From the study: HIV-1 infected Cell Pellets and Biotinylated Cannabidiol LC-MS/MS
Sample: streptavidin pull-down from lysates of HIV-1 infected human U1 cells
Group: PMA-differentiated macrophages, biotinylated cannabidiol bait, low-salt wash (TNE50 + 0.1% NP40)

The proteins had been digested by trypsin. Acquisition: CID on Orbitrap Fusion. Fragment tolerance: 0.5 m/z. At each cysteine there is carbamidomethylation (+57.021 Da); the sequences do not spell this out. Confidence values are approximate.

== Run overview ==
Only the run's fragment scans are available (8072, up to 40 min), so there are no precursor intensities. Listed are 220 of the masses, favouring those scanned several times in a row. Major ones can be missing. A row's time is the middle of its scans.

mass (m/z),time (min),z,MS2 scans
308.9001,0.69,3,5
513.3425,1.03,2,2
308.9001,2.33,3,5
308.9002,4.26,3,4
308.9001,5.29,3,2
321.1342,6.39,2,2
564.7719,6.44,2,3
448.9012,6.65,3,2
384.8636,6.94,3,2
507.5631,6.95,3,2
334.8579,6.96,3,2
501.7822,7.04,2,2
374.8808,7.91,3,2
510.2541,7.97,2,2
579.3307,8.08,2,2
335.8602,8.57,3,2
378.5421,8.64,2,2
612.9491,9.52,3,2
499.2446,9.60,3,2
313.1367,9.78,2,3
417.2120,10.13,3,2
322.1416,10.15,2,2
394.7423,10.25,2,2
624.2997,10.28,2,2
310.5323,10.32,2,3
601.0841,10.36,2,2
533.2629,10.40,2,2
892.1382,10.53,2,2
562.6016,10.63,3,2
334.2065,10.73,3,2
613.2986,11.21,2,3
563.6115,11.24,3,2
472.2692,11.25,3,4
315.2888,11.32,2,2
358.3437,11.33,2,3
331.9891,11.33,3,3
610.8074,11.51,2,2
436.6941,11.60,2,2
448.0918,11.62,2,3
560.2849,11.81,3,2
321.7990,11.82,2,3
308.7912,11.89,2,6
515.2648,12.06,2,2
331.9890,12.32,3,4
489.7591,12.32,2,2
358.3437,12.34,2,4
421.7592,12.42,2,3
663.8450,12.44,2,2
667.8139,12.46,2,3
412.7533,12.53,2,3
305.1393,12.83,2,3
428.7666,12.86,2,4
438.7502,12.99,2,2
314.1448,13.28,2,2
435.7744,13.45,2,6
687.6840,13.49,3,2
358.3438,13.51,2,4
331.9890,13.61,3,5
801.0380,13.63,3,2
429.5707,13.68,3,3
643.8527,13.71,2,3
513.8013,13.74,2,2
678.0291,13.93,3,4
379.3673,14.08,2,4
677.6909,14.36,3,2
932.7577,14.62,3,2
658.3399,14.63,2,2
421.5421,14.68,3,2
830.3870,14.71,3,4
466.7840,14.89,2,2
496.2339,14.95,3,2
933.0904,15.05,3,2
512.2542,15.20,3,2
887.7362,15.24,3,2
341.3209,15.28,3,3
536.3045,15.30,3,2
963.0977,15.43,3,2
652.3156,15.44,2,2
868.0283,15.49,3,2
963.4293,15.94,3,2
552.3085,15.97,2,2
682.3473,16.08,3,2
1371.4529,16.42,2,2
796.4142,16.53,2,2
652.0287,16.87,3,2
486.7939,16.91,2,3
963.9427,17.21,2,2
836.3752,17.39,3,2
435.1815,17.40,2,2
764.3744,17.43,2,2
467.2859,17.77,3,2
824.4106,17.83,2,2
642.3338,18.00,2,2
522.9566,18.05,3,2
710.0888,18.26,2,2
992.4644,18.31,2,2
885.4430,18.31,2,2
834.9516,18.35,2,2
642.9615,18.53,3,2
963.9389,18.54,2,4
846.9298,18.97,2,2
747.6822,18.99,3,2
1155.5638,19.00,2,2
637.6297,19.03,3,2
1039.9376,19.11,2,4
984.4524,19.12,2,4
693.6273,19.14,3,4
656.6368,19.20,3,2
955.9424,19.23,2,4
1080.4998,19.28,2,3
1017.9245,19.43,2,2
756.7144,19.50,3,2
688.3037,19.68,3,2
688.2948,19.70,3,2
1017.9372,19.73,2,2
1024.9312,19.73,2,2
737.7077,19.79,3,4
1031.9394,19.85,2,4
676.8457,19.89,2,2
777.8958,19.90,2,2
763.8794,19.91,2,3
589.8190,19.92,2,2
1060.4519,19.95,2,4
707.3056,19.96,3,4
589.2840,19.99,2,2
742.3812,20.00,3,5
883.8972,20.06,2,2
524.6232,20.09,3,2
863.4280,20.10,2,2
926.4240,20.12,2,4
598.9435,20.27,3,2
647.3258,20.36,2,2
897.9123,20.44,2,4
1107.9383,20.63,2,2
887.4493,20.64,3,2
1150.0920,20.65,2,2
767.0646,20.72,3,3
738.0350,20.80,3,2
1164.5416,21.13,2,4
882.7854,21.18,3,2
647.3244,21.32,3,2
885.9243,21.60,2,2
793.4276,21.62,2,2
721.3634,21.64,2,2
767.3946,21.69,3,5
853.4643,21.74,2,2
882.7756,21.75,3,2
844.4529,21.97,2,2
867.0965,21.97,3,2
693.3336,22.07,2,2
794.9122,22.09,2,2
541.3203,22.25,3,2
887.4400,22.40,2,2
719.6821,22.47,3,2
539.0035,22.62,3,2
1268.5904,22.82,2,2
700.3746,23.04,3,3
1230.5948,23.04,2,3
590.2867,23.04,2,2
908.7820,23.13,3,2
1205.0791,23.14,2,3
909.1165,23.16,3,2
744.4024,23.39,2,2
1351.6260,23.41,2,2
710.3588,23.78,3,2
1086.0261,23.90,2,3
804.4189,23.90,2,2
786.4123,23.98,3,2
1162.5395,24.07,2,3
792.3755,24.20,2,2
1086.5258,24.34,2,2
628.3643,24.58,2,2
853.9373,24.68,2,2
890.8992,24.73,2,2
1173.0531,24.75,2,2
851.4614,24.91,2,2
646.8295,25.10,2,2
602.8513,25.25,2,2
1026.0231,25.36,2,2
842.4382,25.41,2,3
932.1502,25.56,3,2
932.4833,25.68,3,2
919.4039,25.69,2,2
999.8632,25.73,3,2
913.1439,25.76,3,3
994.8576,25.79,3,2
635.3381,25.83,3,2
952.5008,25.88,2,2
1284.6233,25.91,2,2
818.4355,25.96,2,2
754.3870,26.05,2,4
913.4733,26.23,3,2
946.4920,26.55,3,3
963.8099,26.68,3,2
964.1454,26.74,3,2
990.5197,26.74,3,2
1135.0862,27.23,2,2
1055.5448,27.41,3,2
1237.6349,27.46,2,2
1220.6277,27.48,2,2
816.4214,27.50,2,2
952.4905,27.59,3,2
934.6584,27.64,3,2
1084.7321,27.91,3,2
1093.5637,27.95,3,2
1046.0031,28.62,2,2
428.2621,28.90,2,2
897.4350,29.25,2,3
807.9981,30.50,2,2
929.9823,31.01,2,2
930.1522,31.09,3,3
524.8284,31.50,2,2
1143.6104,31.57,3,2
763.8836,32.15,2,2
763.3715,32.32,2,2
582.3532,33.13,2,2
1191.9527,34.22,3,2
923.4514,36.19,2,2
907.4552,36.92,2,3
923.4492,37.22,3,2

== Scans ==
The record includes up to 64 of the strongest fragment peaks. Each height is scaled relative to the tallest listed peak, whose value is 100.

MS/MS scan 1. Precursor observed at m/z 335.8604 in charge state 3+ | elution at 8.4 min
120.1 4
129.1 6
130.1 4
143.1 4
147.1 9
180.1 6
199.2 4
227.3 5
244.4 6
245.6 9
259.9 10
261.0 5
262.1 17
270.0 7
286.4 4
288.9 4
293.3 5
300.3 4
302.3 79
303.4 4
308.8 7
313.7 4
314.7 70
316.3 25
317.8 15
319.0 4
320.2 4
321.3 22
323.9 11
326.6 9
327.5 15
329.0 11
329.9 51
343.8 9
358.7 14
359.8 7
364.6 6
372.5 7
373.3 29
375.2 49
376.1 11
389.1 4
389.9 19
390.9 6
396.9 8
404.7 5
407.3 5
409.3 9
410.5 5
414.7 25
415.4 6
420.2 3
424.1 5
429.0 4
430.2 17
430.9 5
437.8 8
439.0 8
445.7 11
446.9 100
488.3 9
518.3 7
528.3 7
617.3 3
Call: LM(+15.99)KEILDK 99%
Assigned peaks: 147.1 = y1 | 259.9 = b4++ | 262.1 = y2 | 316.3 = b5++ | 329.9 = precursor-H2O+++ | 375.2 = y3 | 376.1 = y3 13C | 389.1 = b3 | 430.2 = b7++ | 446.9 = y7++ | 488.3 = y4 | 518.3 = b4 | 617.3 = y5

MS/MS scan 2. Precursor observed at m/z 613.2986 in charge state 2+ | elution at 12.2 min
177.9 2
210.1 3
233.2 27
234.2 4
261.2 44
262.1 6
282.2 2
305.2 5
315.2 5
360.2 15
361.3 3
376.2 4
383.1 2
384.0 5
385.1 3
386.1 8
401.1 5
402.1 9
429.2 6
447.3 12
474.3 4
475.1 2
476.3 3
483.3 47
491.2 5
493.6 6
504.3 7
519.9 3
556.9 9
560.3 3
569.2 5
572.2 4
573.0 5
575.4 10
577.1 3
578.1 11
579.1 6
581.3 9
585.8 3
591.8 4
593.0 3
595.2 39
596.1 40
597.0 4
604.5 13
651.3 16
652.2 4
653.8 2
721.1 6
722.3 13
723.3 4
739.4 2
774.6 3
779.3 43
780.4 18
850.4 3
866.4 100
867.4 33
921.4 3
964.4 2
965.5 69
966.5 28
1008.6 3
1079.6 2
Call: LFVSGACDASAK 99%
Assigned peaks: 233.2 = a2 | 261.2 = b2 | 305.2 = y3 | 360.2 = b3 | 361.3 = b3 13C | 376.2 = y4 | 429.2 = b4-H2O | 447.3 = b4 | 476.3 = a5 | 483.3 = y10++ | 491.2 = y5 | 504.3 = b5 | 556.9 = y11++ | 575.4 = b6 | 604.5 = precursor-H2O++ | 651.3 = y6 | 652.2 = y6 13C | 722.3 = y7 | 723.3 = y7 13C | 779.3 = y8 | 780.4 = y8 13C | 850.4 = b8 | 866.4 = y9 | 867.4 = y9 13C | 921.4 = b9 | 965.5 = y10 | 966.5 = y10 13C | 1008.6 = b10 | 1079.6 = b11

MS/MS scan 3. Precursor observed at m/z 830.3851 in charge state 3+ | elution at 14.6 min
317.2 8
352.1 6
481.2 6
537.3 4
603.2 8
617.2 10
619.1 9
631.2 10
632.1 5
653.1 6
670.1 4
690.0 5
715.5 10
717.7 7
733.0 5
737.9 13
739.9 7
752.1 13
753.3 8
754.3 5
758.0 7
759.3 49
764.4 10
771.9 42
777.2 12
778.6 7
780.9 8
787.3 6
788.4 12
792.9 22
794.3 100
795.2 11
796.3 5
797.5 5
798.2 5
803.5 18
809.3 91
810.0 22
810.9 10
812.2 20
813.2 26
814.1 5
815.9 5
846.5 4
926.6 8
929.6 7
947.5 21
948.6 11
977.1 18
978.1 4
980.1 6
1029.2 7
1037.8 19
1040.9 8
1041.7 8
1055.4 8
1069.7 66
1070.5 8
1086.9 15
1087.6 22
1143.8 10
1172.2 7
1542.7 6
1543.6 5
Call: (+42.01)-ATHGQTCARPM(+15.99)CIPPSYADLGK 99%
Assigned peaks: 317.2 = y3 | 352.1 = b3 | 537.3 = b5 | 715.5 = b12++ | 733.0 = y13++ | 759.3 = y20+++ | 771.9 = b13++ | 792.9 = y21+++ | 798.2 = b7 | 846.5 = y15++ | 926.6 = y16++ | 947.5 = y9 | 948.6 = y9 13C | 977.1 = y17++ | 1040.9 = y18++ | 1069.7 = y19++ | 1086.9 = b19++ | 1143.8 = b20++ | 1172.2 = b21++ | 1542.7 = b13 | 1543.6 = b13 13C

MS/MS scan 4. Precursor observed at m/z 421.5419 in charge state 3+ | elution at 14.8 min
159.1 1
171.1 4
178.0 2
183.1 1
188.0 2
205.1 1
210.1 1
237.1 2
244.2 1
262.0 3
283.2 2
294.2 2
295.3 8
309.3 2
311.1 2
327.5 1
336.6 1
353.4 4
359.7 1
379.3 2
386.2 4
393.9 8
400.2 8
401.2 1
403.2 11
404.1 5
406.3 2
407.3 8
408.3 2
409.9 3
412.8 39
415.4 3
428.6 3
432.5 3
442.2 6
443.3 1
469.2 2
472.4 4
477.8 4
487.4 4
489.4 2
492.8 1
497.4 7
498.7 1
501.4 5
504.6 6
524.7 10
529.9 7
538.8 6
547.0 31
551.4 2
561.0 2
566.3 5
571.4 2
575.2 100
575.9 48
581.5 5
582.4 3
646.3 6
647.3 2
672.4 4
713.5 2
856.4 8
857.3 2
Call: LGVHPLSCHGW 99%
Assigned peaks: 171.1 = b2 | 262.0 = y2 | 407.3 = b4 | 408.3 = b4 13C | 428.6 = y7++ | 497.4 = y8++ | 501.4 = b9++ | 529.9 = b10++ | 547.0 = y9++ | 575.2 = y10++ | 646.3 = y5 | 647.3 = y5 13C | 856.4 = y7 | 857.3 = y7 13C

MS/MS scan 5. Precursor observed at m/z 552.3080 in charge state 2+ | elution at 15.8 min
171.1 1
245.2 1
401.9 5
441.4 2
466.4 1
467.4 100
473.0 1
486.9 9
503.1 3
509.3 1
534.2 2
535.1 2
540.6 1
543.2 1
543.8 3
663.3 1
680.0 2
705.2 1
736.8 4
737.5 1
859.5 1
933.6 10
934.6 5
Call: VAPEEHPVLL 99%
Assigned peaks: 467.4 = y8++ | 486.9 = b9++ | 503.1 = y9++ | 663.3 = b6 | 859.5 = b8 | 933.6 = y8 | 934.6 = y8 13C

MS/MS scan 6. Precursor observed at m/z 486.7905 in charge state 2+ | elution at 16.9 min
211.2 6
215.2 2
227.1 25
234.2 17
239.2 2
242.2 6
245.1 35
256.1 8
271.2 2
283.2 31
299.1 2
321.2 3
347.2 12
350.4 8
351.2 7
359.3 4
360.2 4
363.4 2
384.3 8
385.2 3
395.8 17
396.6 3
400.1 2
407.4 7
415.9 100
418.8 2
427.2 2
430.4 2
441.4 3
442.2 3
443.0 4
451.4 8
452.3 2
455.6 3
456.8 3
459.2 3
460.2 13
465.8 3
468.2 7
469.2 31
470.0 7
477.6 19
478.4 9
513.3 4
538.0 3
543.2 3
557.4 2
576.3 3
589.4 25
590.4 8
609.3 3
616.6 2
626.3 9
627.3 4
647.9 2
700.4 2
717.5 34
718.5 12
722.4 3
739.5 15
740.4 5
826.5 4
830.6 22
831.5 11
Call: AALQELLSK 99%
Assigned peaks: 234.2 = y2 | 256.1 = b3 | 347.2 = y3 | 384.3 = b4 | 415.9 = y7++ | 451.4 = y8++ | 460.2 = y4 | 477.6 = precursor-H2O++ | 513.3 = b5 | 589.4 = y5 | 590.4 = y5 13C | 609.3 = b6-NH3 | 626.3 = b6 | 627.3 = b6 13C | 700.4 = y6-NH3 | 717.5 = y6 | 718.5 = y6 13C | 722.4 = b7-NH3 | 739.5 = b7 | 740.4 = b7 13C | 826.5 = b8 | 830.6 = y7 | 831.5 = y7 13C

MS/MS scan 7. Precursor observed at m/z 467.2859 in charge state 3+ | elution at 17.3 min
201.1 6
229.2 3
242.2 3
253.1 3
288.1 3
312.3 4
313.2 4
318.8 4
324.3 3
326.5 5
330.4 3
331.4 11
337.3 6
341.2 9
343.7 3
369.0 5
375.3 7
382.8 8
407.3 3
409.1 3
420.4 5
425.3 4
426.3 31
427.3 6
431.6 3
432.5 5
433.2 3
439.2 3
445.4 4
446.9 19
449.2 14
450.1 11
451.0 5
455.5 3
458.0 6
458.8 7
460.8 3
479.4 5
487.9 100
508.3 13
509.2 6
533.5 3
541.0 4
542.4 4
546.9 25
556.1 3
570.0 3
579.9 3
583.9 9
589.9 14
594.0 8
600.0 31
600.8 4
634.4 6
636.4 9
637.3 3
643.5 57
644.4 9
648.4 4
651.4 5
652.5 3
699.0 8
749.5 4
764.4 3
Call: IKAIPQLQGYLR 99%
Assigned peaks: 242.2 = b2 | 426.3 = b4 | 427.3 = b4 13C | 446.9 = b8++ | 487.9 = y8++ | 508.3 = y4 | 636.4 = y5 | 637.3 = y5 13C | 643.5 = y11++ | 651.4 = b6 | 652.5 = b6 13C | 749.5 = y6 | 764.4 = b7

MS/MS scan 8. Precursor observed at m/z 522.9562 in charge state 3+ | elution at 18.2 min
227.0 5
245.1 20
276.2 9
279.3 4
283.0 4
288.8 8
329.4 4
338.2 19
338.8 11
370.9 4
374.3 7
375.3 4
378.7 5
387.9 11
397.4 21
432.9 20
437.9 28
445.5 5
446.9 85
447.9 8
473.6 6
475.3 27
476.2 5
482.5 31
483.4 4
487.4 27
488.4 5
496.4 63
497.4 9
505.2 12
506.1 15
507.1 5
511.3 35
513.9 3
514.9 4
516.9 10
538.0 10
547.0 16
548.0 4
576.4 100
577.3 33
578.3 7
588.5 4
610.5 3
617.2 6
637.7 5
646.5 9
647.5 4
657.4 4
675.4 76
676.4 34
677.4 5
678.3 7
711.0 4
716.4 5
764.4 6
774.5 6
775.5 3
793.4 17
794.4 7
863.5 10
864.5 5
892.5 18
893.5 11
Call: FKGPFTDVVTTNLK 99%
Assigned peaks: 276.2 = b2 | 338.2 = y6++ | 374.3 = y3 | 387.9 = y7++ | 397.4 = b7++ | 437.9 = b8-H2O++ | 446.9 = b8++ | 475.3 = y4 | 476.2 = y4 13C | 487.4 = b9-H2O++ or y9-NH3++ | 496.4 = b9++ | 538.0 = b10-H2O++ | 547.0 = b10++ | 576.4 = y5 | 646.5 = y12++ | 657.4 = y6-H2O | 675.4 = y6 | 676.4 = y6 13C | 678.3 = b6 | 774.5 = y7 | 775.5 = y7 13C | 793.4 = b7 | 794.4 = b7 13C | 892.5 = b8 | 893.5 = b8 13C

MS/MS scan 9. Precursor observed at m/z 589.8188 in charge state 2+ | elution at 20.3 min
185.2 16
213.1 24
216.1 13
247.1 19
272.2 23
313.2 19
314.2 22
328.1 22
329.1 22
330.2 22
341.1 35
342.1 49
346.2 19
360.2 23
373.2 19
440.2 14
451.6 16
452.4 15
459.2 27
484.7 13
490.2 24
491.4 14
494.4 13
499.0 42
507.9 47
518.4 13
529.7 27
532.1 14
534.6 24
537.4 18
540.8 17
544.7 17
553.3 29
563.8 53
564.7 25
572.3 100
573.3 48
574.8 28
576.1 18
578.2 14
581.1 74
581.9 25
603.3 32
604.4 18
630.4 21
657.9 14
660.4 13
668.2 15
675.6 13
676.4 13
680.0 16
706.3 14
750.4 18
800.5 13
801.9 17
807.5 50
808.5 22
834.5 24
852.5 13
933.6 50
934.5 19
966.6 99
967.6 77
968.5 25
Call: LVDTFLEDVK 99%
Assigned peaks: 185.2 = a2 | 213.1 = b2 | 328.1 = b3 | 490.2 = y4 | 576.1 = b5 | 581.1 = precursor-H2O++ | 603.3 = y5 | 750.4 = y6 | 933.6 = b8 | 934.5 = b8 13C | 966.6 = y8 | 967.6 = y8 13C

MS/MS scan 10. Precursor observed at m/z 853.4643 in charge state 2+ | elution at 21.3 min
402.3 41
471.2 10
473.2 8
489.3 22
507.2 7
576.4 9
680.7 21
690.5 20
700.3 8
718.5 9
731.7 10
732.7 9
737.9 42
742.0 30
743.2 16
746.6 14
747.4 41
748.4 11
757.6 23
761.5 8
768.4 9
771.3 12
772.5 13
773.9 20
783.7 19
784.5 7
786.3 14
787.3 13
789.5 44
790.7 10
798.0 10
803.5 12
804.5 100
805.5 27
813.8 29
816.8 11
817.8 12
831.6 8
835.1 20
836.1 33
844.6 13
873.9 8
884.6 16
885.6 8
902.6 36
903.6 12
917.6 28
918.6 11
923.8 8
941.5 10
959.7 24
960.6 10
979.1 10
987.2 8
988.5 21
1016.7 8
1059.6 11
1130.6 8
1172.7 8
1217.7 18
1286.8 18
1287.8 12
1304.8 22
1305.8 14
Call: VASYLLAALGGNSSPSAK 99%
Assigned peaks: 402.3 = y4 | 489.3 = y5 | 576.4 = y6 | 690.5 = y7 or a7 | 700.3 = b7-H2O | 718.5 = b7 | 747.4 = y8 | 748.4 = y8 13C | 761.5 = a8 | 789.5 = b8 | 790.7 = b8 13C | 804.5 = y9 | 805.5 = y9 13C | 844.6 = precursor-H2O++ | 884.6 = b9-H2O | 885.6 = b9-H2O 13C | 902.6 = b9 | 903.6 = b9 13C | 917.6 = y10 | 918.6 = y10 13C | 941.5 = b10-H2O | 959.7 = b10 | 960.6 = b10 13C | 988.5 = y11 | 1016.7 = b11 | 1059.6 = y12 | 1130.6 = b12 | 1172.7 = y13 | 1217.7 = b13 | 1286.8 = b14-H2O | 1304.8 = b14 | 1305.8 = b14 13C

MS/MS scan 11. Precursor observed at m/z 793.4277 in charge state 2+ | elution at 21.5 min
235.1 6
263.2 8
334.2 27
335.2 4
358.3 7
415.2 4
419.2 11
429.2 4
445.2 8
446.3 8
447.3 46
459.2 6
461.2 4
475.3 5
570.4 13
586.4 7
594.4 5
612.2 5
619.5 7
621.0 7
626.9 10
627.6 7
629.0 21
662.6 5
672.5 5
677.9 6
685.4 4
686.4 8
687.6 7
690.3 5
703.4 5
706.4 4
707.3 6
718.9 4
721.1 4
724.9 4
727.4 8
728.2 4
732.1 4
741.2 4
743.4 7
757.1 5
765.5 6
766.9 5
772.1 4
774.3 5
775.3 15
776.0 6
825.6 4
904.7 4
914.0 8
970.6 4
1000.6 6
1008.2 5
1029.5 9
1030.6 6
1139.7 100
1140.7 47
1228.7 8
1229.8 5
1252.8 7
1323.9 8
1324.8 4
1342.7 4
Call: VYALPEDLVEVNPK 99%
Assigned peaks: 235.1 = a2 | 263.2 = b2 | 334.2 = b3 | 358.3 = y3 | 419.2 = a4 | 447.3 = b4 | 570.4 = y10++ | 586.4 = y5 | 626.9 = y11++ | 662.6 = y12++ | 685.4 = y6 | 1000.6 = b9 | 1139.7 = y10 | 1140.7 = y10 13C | 1228.7 = b11 | 1229.8 = b11 13C | 1252.8 = y11 | 1323.9 = y12 | 1342.7 = b12

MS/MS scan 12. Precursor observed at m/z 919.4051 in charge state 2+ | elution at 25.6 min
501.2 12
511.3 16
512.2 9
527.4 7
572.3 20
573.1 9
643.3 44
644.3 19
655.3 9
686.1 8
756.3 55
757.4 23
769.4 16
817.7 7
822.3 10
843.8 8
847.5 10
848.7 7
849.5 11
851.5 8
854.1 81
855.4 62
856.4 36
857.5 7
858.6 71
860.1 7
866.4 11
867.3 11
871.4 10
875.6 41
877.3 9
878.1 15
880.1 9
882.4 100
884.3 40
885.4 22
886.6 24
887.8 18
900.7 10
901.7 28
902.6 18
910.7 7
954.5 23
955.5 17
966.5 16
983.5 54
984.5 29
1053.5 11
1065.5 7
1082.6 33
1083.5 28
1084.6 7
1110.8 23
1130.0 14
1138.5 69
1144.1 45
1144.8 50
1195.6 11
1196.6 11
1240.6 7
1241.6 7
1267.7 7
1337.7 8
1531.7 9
Call: (+42.01)-DDDIAALVVDNGSGM(+15.99)CK 99%
Assigned peaks: 501.2 = b4 | 511.3 = y4 | 572.3 = b5 | 573.1 = b5 13C | 643.3 = b6 | 644.3 = b6 13C | 655.3 = y6 | 756.3 = b7 | 757.4 = b7 13C | 769.4 = y7 | 855.4 = b8 | 856.4 = b8 13C | 866.4 = y8-H2O | 884.3 = y8 | 885.4 = y8 13C | 910.7 = precursor-H2O++ | 954.5 = b9 | 955.5 = b9 13C | 966.5 = y9-NH3 | 983.5 = y9 | 984.5 = y9 13C | 1065.5 = y10-NH3 | 1082.6 = y10 | 1083.5 = y10 13C | 1195.6 = y11 | 1240.6 = b12 | 1241.6 = b12 13C | 1337.7 = y13 | 1531.7 = b15

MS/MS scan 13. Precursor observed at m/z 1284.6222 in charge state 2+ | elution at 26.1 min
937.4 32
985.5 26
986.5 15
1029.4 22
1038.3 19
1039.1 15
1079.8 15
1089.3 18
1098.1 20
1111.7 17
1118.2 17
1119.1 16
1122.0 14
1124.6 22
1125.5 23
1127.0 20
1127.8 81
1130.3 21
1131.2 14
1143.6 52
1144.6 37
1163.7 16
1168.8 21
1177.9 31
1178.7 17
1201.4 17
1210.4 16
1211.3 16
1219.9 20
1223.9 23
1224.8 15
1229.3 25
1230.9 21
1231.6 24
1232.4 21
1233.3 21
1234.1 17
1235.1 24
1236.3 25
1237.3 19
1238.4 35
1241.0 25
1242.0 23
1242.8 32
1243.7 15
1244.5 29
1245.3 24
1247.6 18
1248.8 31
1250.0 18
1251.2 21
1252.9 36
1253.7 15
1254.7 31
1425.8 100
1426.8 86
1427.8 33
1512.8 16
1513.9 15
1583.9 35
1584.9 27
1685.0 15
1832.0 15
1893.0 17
Call: LTTPTYGDLNHLVSATM(+15.99)SGVTTCL 70% or other 30%
Assigned peaks: 985.5 = y9 | 986.5 = y9 13C | 1143.6 = y11 | 1144.6 = y11 13C | 1177.9 = y22++ | 1242.8 = y12 | 1243.7 = y12 13C | 1425.8 = b13 | 1426.8 = b13 13C | 1512.8 = b14 | 1513.9 = b14 13C | 1583.9 = b15 | 1584.9 = b15 13C | 1685.0 = b16 | 1832.0 = b17

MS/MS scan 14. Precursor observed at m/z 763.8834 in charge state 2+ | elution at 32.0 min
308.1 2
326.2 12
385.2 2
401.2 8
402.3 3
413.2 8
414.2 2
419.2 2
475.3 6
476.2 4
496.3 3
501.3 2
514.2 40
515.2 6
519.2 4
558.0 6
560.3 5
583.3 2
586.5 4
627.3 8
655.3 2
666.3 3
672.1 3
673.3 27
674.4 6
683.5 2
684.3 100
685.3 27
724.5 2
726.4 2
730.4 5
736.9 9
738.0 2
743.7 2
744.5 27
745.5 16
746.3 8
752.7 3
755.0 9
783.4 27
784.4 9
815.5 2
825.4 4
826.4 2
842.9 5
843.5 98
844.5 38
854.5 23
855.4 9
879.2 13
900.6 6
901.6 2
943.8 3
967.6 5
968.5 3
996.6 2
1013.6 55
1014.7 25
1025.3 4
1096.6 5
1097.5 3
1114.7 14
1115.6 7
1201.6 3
Call: LGIM(+15.99)ELAVGLTSCF 99%
Assigned peaks: 308.1 = y2-H2O | 326.2 = y2 | 514.2 = y4 | 515.2 = y4 13C | 560.3 = b5 | 627.3 = y5 | 666.3 = y6-H2O | 673.3 = b6 | 674.4 = b6 13C | 684.3 = y6 | 685.3 = y6 13C | 726.4 = b7-H2O | 744.5 = b7 | 745.5 = b7 13C | 755.0 = precursor-H2O++ | 783.4 = y7 | 784.4 = y7 13C | 815.5 = a8 | 825.4 = b8-H2O | 843.5 = b8 | 844.5 = b8 13C | 854.5 = y8 | 855.4 = y8 13C | 900.6 = b9 | 901.6 = b9 13C | 967.6 = y9 | 968.5 = y9 13C | 1013.6 = b10 | 1014.7 = b10 13C | 1114.7 = b11 | 1115.6 = b11 13C | 1201.6 = b12

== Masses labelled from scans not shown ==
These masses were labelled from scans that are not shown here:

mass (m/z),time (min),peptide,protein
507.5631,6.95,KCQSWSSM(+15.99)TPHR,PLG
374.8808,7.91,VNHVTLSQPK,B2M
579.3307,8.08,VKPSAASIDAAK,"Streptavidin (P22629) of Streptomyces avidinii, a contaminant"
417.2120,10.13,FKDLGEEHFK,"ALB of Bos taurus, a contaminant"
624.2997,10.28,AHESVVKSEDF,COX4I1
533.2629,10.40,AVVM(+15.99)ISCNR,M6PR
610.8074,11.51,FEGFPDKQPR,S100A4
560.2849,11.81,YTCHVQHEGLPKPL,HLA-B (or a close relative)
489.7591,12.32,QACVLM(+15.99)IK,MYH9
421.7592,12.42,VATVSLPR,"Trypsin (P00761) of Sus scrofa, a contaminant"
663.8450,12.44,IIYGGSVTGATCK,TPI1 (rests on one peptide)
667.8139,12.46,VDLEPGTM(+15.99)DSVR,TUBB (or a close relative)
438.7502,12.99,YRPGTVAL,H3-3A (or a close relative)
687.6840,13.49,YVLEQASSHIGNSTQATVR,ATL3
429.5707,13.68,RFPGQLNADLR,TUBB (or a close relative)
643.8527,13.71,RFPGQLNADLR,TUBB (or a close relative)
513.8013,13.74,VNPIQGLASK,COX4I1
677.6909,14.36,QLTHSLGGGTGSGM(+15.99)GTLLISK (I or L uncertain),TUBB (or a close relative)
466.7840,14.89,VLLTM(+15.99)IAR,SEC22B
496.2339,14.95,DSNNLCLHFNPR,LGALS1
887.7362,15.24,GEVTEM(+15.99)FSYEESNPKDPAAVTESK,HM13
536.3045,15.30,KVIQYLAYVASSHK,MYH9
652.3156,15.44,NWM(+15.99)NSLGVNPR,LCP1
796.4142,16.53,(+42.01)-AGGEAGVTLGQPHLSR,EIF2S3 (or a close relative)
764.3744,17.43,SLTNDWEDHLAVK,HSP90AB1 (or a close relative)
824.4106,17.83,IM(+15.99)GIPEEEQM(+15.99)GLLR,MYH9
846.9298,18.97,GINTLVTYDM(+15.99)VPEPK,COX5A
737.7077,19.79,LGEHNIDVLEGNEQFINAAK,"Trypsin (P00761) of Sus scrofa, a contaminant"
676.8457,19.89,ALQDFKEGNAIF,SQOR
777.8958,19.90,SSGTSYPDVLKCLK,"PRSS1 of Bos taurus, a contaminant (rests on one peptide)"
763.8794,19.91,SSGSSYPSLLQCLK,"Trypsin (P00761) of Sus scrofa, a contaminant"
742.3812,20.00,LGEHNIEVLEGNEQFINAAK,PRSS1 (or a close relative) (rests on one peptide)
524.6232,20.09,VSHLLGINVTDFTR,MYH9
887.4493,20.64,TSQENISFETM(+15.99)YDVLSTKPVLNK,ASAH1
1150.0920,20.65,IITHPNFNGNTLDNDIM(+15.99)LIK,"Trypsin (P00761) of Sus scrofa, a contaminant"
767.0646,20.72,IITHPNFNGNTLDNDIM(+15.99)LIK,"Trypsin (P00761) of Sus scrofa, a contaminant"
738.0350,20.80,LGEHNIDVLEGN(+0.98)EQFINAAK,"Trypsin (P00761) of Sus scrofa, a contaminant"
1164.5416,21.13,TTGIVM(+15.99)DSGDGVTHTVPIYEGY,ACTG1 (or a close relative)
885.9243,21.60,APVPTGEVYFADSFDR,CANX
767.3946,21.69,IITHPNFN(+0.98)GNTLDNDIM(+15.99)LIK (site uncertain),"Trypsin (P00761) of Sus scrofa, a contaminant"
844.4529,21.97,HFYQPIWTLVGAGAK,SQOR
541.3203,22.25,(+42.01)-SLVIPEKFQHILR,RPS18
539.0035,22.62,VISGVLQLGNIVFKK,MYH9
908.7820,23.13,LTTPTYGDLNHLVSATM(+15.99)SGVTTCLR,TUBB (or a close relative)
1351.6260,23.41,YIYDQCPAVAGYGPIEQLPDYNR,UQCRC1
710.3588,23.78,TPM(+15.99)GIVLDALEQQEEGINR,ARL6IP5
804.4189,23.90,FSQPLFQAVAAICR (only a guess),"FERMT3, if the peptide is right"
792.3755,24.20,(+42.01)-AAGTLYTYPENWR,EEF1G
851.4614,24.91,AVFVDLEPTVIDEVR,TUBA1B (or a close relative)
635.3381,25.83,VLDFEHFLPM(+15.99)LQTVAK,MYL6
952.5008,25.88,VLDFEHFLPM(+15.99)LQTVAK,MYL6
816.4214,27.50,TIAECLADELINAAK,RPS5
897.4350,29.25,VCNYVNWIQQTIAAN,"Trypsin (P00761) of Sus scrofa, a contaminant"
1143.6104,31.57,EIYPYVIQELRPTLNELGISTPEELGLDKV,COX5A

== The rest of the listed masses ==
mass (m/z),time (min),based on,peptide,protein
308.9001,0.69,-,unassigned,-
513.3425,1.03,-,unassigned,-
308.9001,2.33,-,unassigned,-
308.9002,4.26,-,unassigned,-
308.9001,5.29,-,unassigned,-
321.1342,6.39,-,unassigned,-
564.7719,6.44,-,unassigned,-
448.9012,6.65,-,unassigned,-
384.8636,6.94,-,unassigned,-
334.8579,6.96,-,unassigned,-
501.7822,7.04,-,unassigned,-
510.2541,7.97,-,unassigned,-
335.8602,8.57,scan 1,LM(+15.99)KEILDK,HSP90AB1 (or a close relative)
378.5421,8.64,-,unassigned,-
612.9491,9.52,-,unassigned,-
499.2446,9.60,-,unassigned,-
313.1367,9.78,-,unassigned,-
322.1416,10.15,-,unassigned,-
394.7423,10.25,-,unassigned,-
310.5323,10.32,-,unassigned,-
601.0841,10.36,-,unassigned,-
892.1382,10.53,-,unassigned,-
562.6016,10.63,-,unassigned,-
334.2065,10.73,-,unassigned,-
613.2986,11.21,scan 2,LFVSGACDASAK,GNB1
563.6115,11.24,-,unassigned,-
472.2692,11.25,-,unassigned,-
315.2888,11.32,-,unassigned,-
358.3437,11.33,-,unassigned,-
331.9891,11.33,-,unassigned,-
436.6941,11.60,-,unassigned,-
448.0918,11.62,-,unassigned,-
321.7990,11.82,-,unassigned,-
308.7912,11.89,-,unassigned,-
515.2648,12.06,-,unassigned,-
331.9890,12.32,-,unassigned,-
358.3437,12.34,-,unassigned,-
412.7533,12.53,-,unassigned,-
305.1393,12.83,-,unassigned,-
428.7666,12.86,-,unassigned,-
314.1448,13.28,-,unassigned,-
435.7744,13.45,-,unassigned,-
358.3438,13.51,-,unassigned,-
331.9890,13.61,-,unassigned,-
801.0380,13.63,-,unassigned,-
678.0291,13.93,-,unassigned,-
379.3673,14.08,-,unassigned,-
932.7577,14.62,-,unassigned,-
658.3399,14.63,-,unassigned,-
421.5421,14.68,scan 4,LGVHPLSCHGW,LDHA
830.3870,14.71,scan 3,(+42.01)-ATHGQTCARPM(+15.99)CIPPSYADLGK,VDAC2
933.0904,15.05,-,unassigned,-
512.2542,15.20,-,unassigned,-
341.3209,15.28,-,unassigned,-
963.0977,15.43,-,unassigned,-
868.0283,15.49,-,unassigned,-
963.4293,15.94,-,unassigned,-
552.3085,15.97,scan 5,VAPEEHPVLL,ACTG1 (or a close relative)
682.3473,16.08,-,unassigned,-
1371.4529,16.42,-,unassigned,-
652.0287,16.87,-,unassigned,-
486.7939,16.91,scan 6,AALQELLSK,RPS25
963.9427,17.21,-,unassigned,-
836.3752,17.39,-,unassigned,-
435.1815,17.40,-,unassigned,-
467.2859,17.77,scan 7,IKAIPQLQGYLR,RPL6
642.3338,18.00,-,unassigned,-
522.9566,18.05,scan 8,FKGPFTDVVTTNLK,VAPA
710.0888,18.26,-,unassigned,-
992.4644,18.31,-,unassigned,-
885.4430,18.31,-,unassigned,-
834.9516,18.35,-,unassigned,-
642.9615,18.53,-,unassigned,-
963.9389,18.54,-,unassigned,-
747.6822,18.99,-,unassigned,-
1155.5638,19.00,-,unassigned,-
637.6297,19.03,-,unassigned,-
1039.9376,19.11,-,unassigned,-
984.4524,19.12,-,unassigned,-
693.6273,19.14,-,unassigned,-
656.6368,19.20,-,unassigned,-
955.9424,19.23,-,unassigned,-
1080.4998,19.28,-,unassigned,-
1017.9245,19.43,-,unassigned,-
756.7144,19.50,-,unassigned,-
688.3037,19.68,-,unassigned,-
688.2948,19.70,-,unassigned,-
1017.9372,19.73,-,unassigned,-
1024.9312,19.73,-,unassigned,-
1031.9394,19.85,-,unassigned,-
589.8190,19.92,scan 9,LVDTFLEDVK,"SERPINA1 of Bos taurus, a contaminant"
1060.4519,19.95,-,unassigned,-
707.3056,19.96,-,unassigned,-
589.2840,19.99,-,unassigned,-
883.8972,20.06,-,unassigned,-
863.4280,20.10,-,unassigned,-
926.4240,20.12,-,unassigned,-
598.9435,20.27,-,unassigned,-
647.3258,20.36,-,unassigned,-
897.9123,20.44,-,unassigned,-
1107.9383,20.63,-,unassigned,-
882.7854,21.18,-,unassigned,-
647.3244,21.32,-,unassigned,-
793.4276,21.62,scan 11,VYALPEDLVEVNPK,LCP1
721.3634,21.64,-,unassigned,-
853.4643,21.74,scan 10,VASYLLAALGGNSSPSAK,RPLP2
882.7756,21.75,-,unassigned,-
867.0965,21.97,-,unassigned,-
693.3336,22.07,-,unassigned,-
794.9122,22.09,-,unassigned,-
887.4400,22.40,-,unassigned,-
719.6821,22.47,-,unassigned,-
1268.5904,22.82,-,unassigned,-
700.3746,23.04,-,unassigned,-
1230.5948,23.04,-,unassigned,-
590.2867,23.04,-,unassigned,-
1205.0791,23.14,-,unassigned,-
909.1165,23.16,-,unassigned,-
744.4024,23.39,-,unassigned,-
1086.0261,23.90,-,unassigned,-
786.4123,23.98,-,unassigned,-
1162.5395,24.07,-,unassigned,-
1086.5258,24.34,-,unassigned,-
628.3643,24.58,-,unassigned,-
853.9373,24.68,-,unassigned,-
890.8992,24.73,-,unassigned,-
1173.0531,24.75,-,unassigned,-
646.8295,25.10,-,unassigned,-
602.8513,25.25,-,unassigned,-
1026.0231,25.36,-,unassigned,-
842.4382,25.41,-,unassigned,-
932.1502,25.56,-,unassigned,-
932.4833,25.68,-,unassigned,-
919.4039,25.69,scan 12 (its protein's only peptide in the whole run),(+42.01)-DDDIAALVVDNGSGM(+15.99)CK,ACTB (rests on one peptide)
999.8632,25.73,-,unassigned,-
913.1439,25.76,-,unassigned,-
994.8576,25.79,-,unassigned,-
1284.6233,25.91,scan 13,LTTPTYGDLNHLVSATM(+15.99)SGVTTCL (uncertain),"TUBB (or a close relative), if the peptide is right"
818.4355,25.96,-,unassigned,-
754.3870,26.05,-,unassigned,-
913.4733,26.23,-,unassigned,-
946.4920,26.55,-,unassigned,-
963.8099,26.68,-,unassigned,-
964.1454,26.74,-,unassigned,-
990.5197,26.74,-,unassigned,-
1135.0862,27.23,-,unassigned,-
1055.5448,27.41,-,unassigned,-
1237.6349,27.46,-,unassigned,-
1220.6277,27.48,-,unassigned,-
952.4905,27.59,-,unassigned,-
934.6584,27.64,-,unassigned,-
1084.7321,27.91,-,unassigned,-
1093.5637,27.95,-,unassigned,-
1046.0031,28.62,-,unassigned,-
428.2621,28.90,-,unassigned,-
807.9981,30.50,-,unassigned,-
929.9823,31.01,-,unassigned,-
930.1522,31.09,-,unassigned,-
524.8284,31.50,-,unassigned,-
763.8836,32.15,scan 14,LGIM(+15.99)ELAVGLTSCF,COX8A
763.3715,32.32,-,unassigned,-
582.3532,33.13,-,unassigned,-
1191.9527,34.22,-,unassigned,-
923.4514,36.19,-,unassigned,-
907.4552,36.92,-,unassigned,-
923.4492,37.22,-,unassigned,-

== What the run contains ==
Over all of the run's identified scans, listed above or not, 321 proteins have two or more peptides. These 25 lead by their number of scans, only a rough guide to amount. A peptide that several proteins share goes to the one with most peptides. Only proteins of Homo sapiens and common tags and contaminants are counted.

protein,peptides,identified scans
"Myosin-9 (MYH9, P35579)",49,71
"Actin, cytoplasmic 2 (ACTG1, P63261)",47,71
"Tubulin beta chain (TUBB, P07437)",39,51
"Trypsin (P00761, Sus scrofa), a common contaminant",10,41
"Tubulin alpha-1B chain (TUBA1B, P68363) (or a close relative)",29,35
"Sulfide:quinone oxidoreductase, mitochondrial (SQOR, Q9Y6N5)",25,30
"Albumin (ALB, P02769, Bos taurus), a common contaminant",25,28
"L-lactate dehydrogenase A chain (LDHA, P00338)",23,26
"Endoplasmic reticulum chaperone BiP (HSPA5, P11021)",21,24
"Heat shock protein HSP 90-beta (HSP90AB1, P08238)",19,24
"Plastin-2 (LCP1, P13796)",19,23
"ATP synthase F(1) complex subunit alpha, mitochondrial (ATP5F1A, P25705)",20,20
"MICOS complex subunit MIC60 (IMMT, Q16891)",18,20
"Heat shock cognate 71 kDa protein (HSPA8, P11142)",18,20
"Large ribosomal subunit protein uL4 (RPL4, P36578)",17,18
"Non-selective voltage-gated ion channel VDAC1 (VDAC1, P21796)",15,18
"Myosin light polypeptide 6 (MYL6, P60660)",11,18
"Signal transducer and activator of transcription 1-alpha/beta (STAT1, P42224)",17,17
"Hemoglobin fetal subunit beta (P02081, Bos taurus), a common contaminant",14,17
"Protein S100-A4 (S100A4, P26447)",12,17
"60 kDa heat shock protein, mitochondrial (HSPD1, P10809)",14,16
"Gelsolin (GSN, P06396)",13,16
"Non-selective voltage-gated ion channel VDAC2 (VDAC2, P45880)",11,16
"Liver carboxylesterase 1 (CES1, P23141)",15,15
"Stress-70 protein, mitochondrial (HSPA9, P38646)",15,15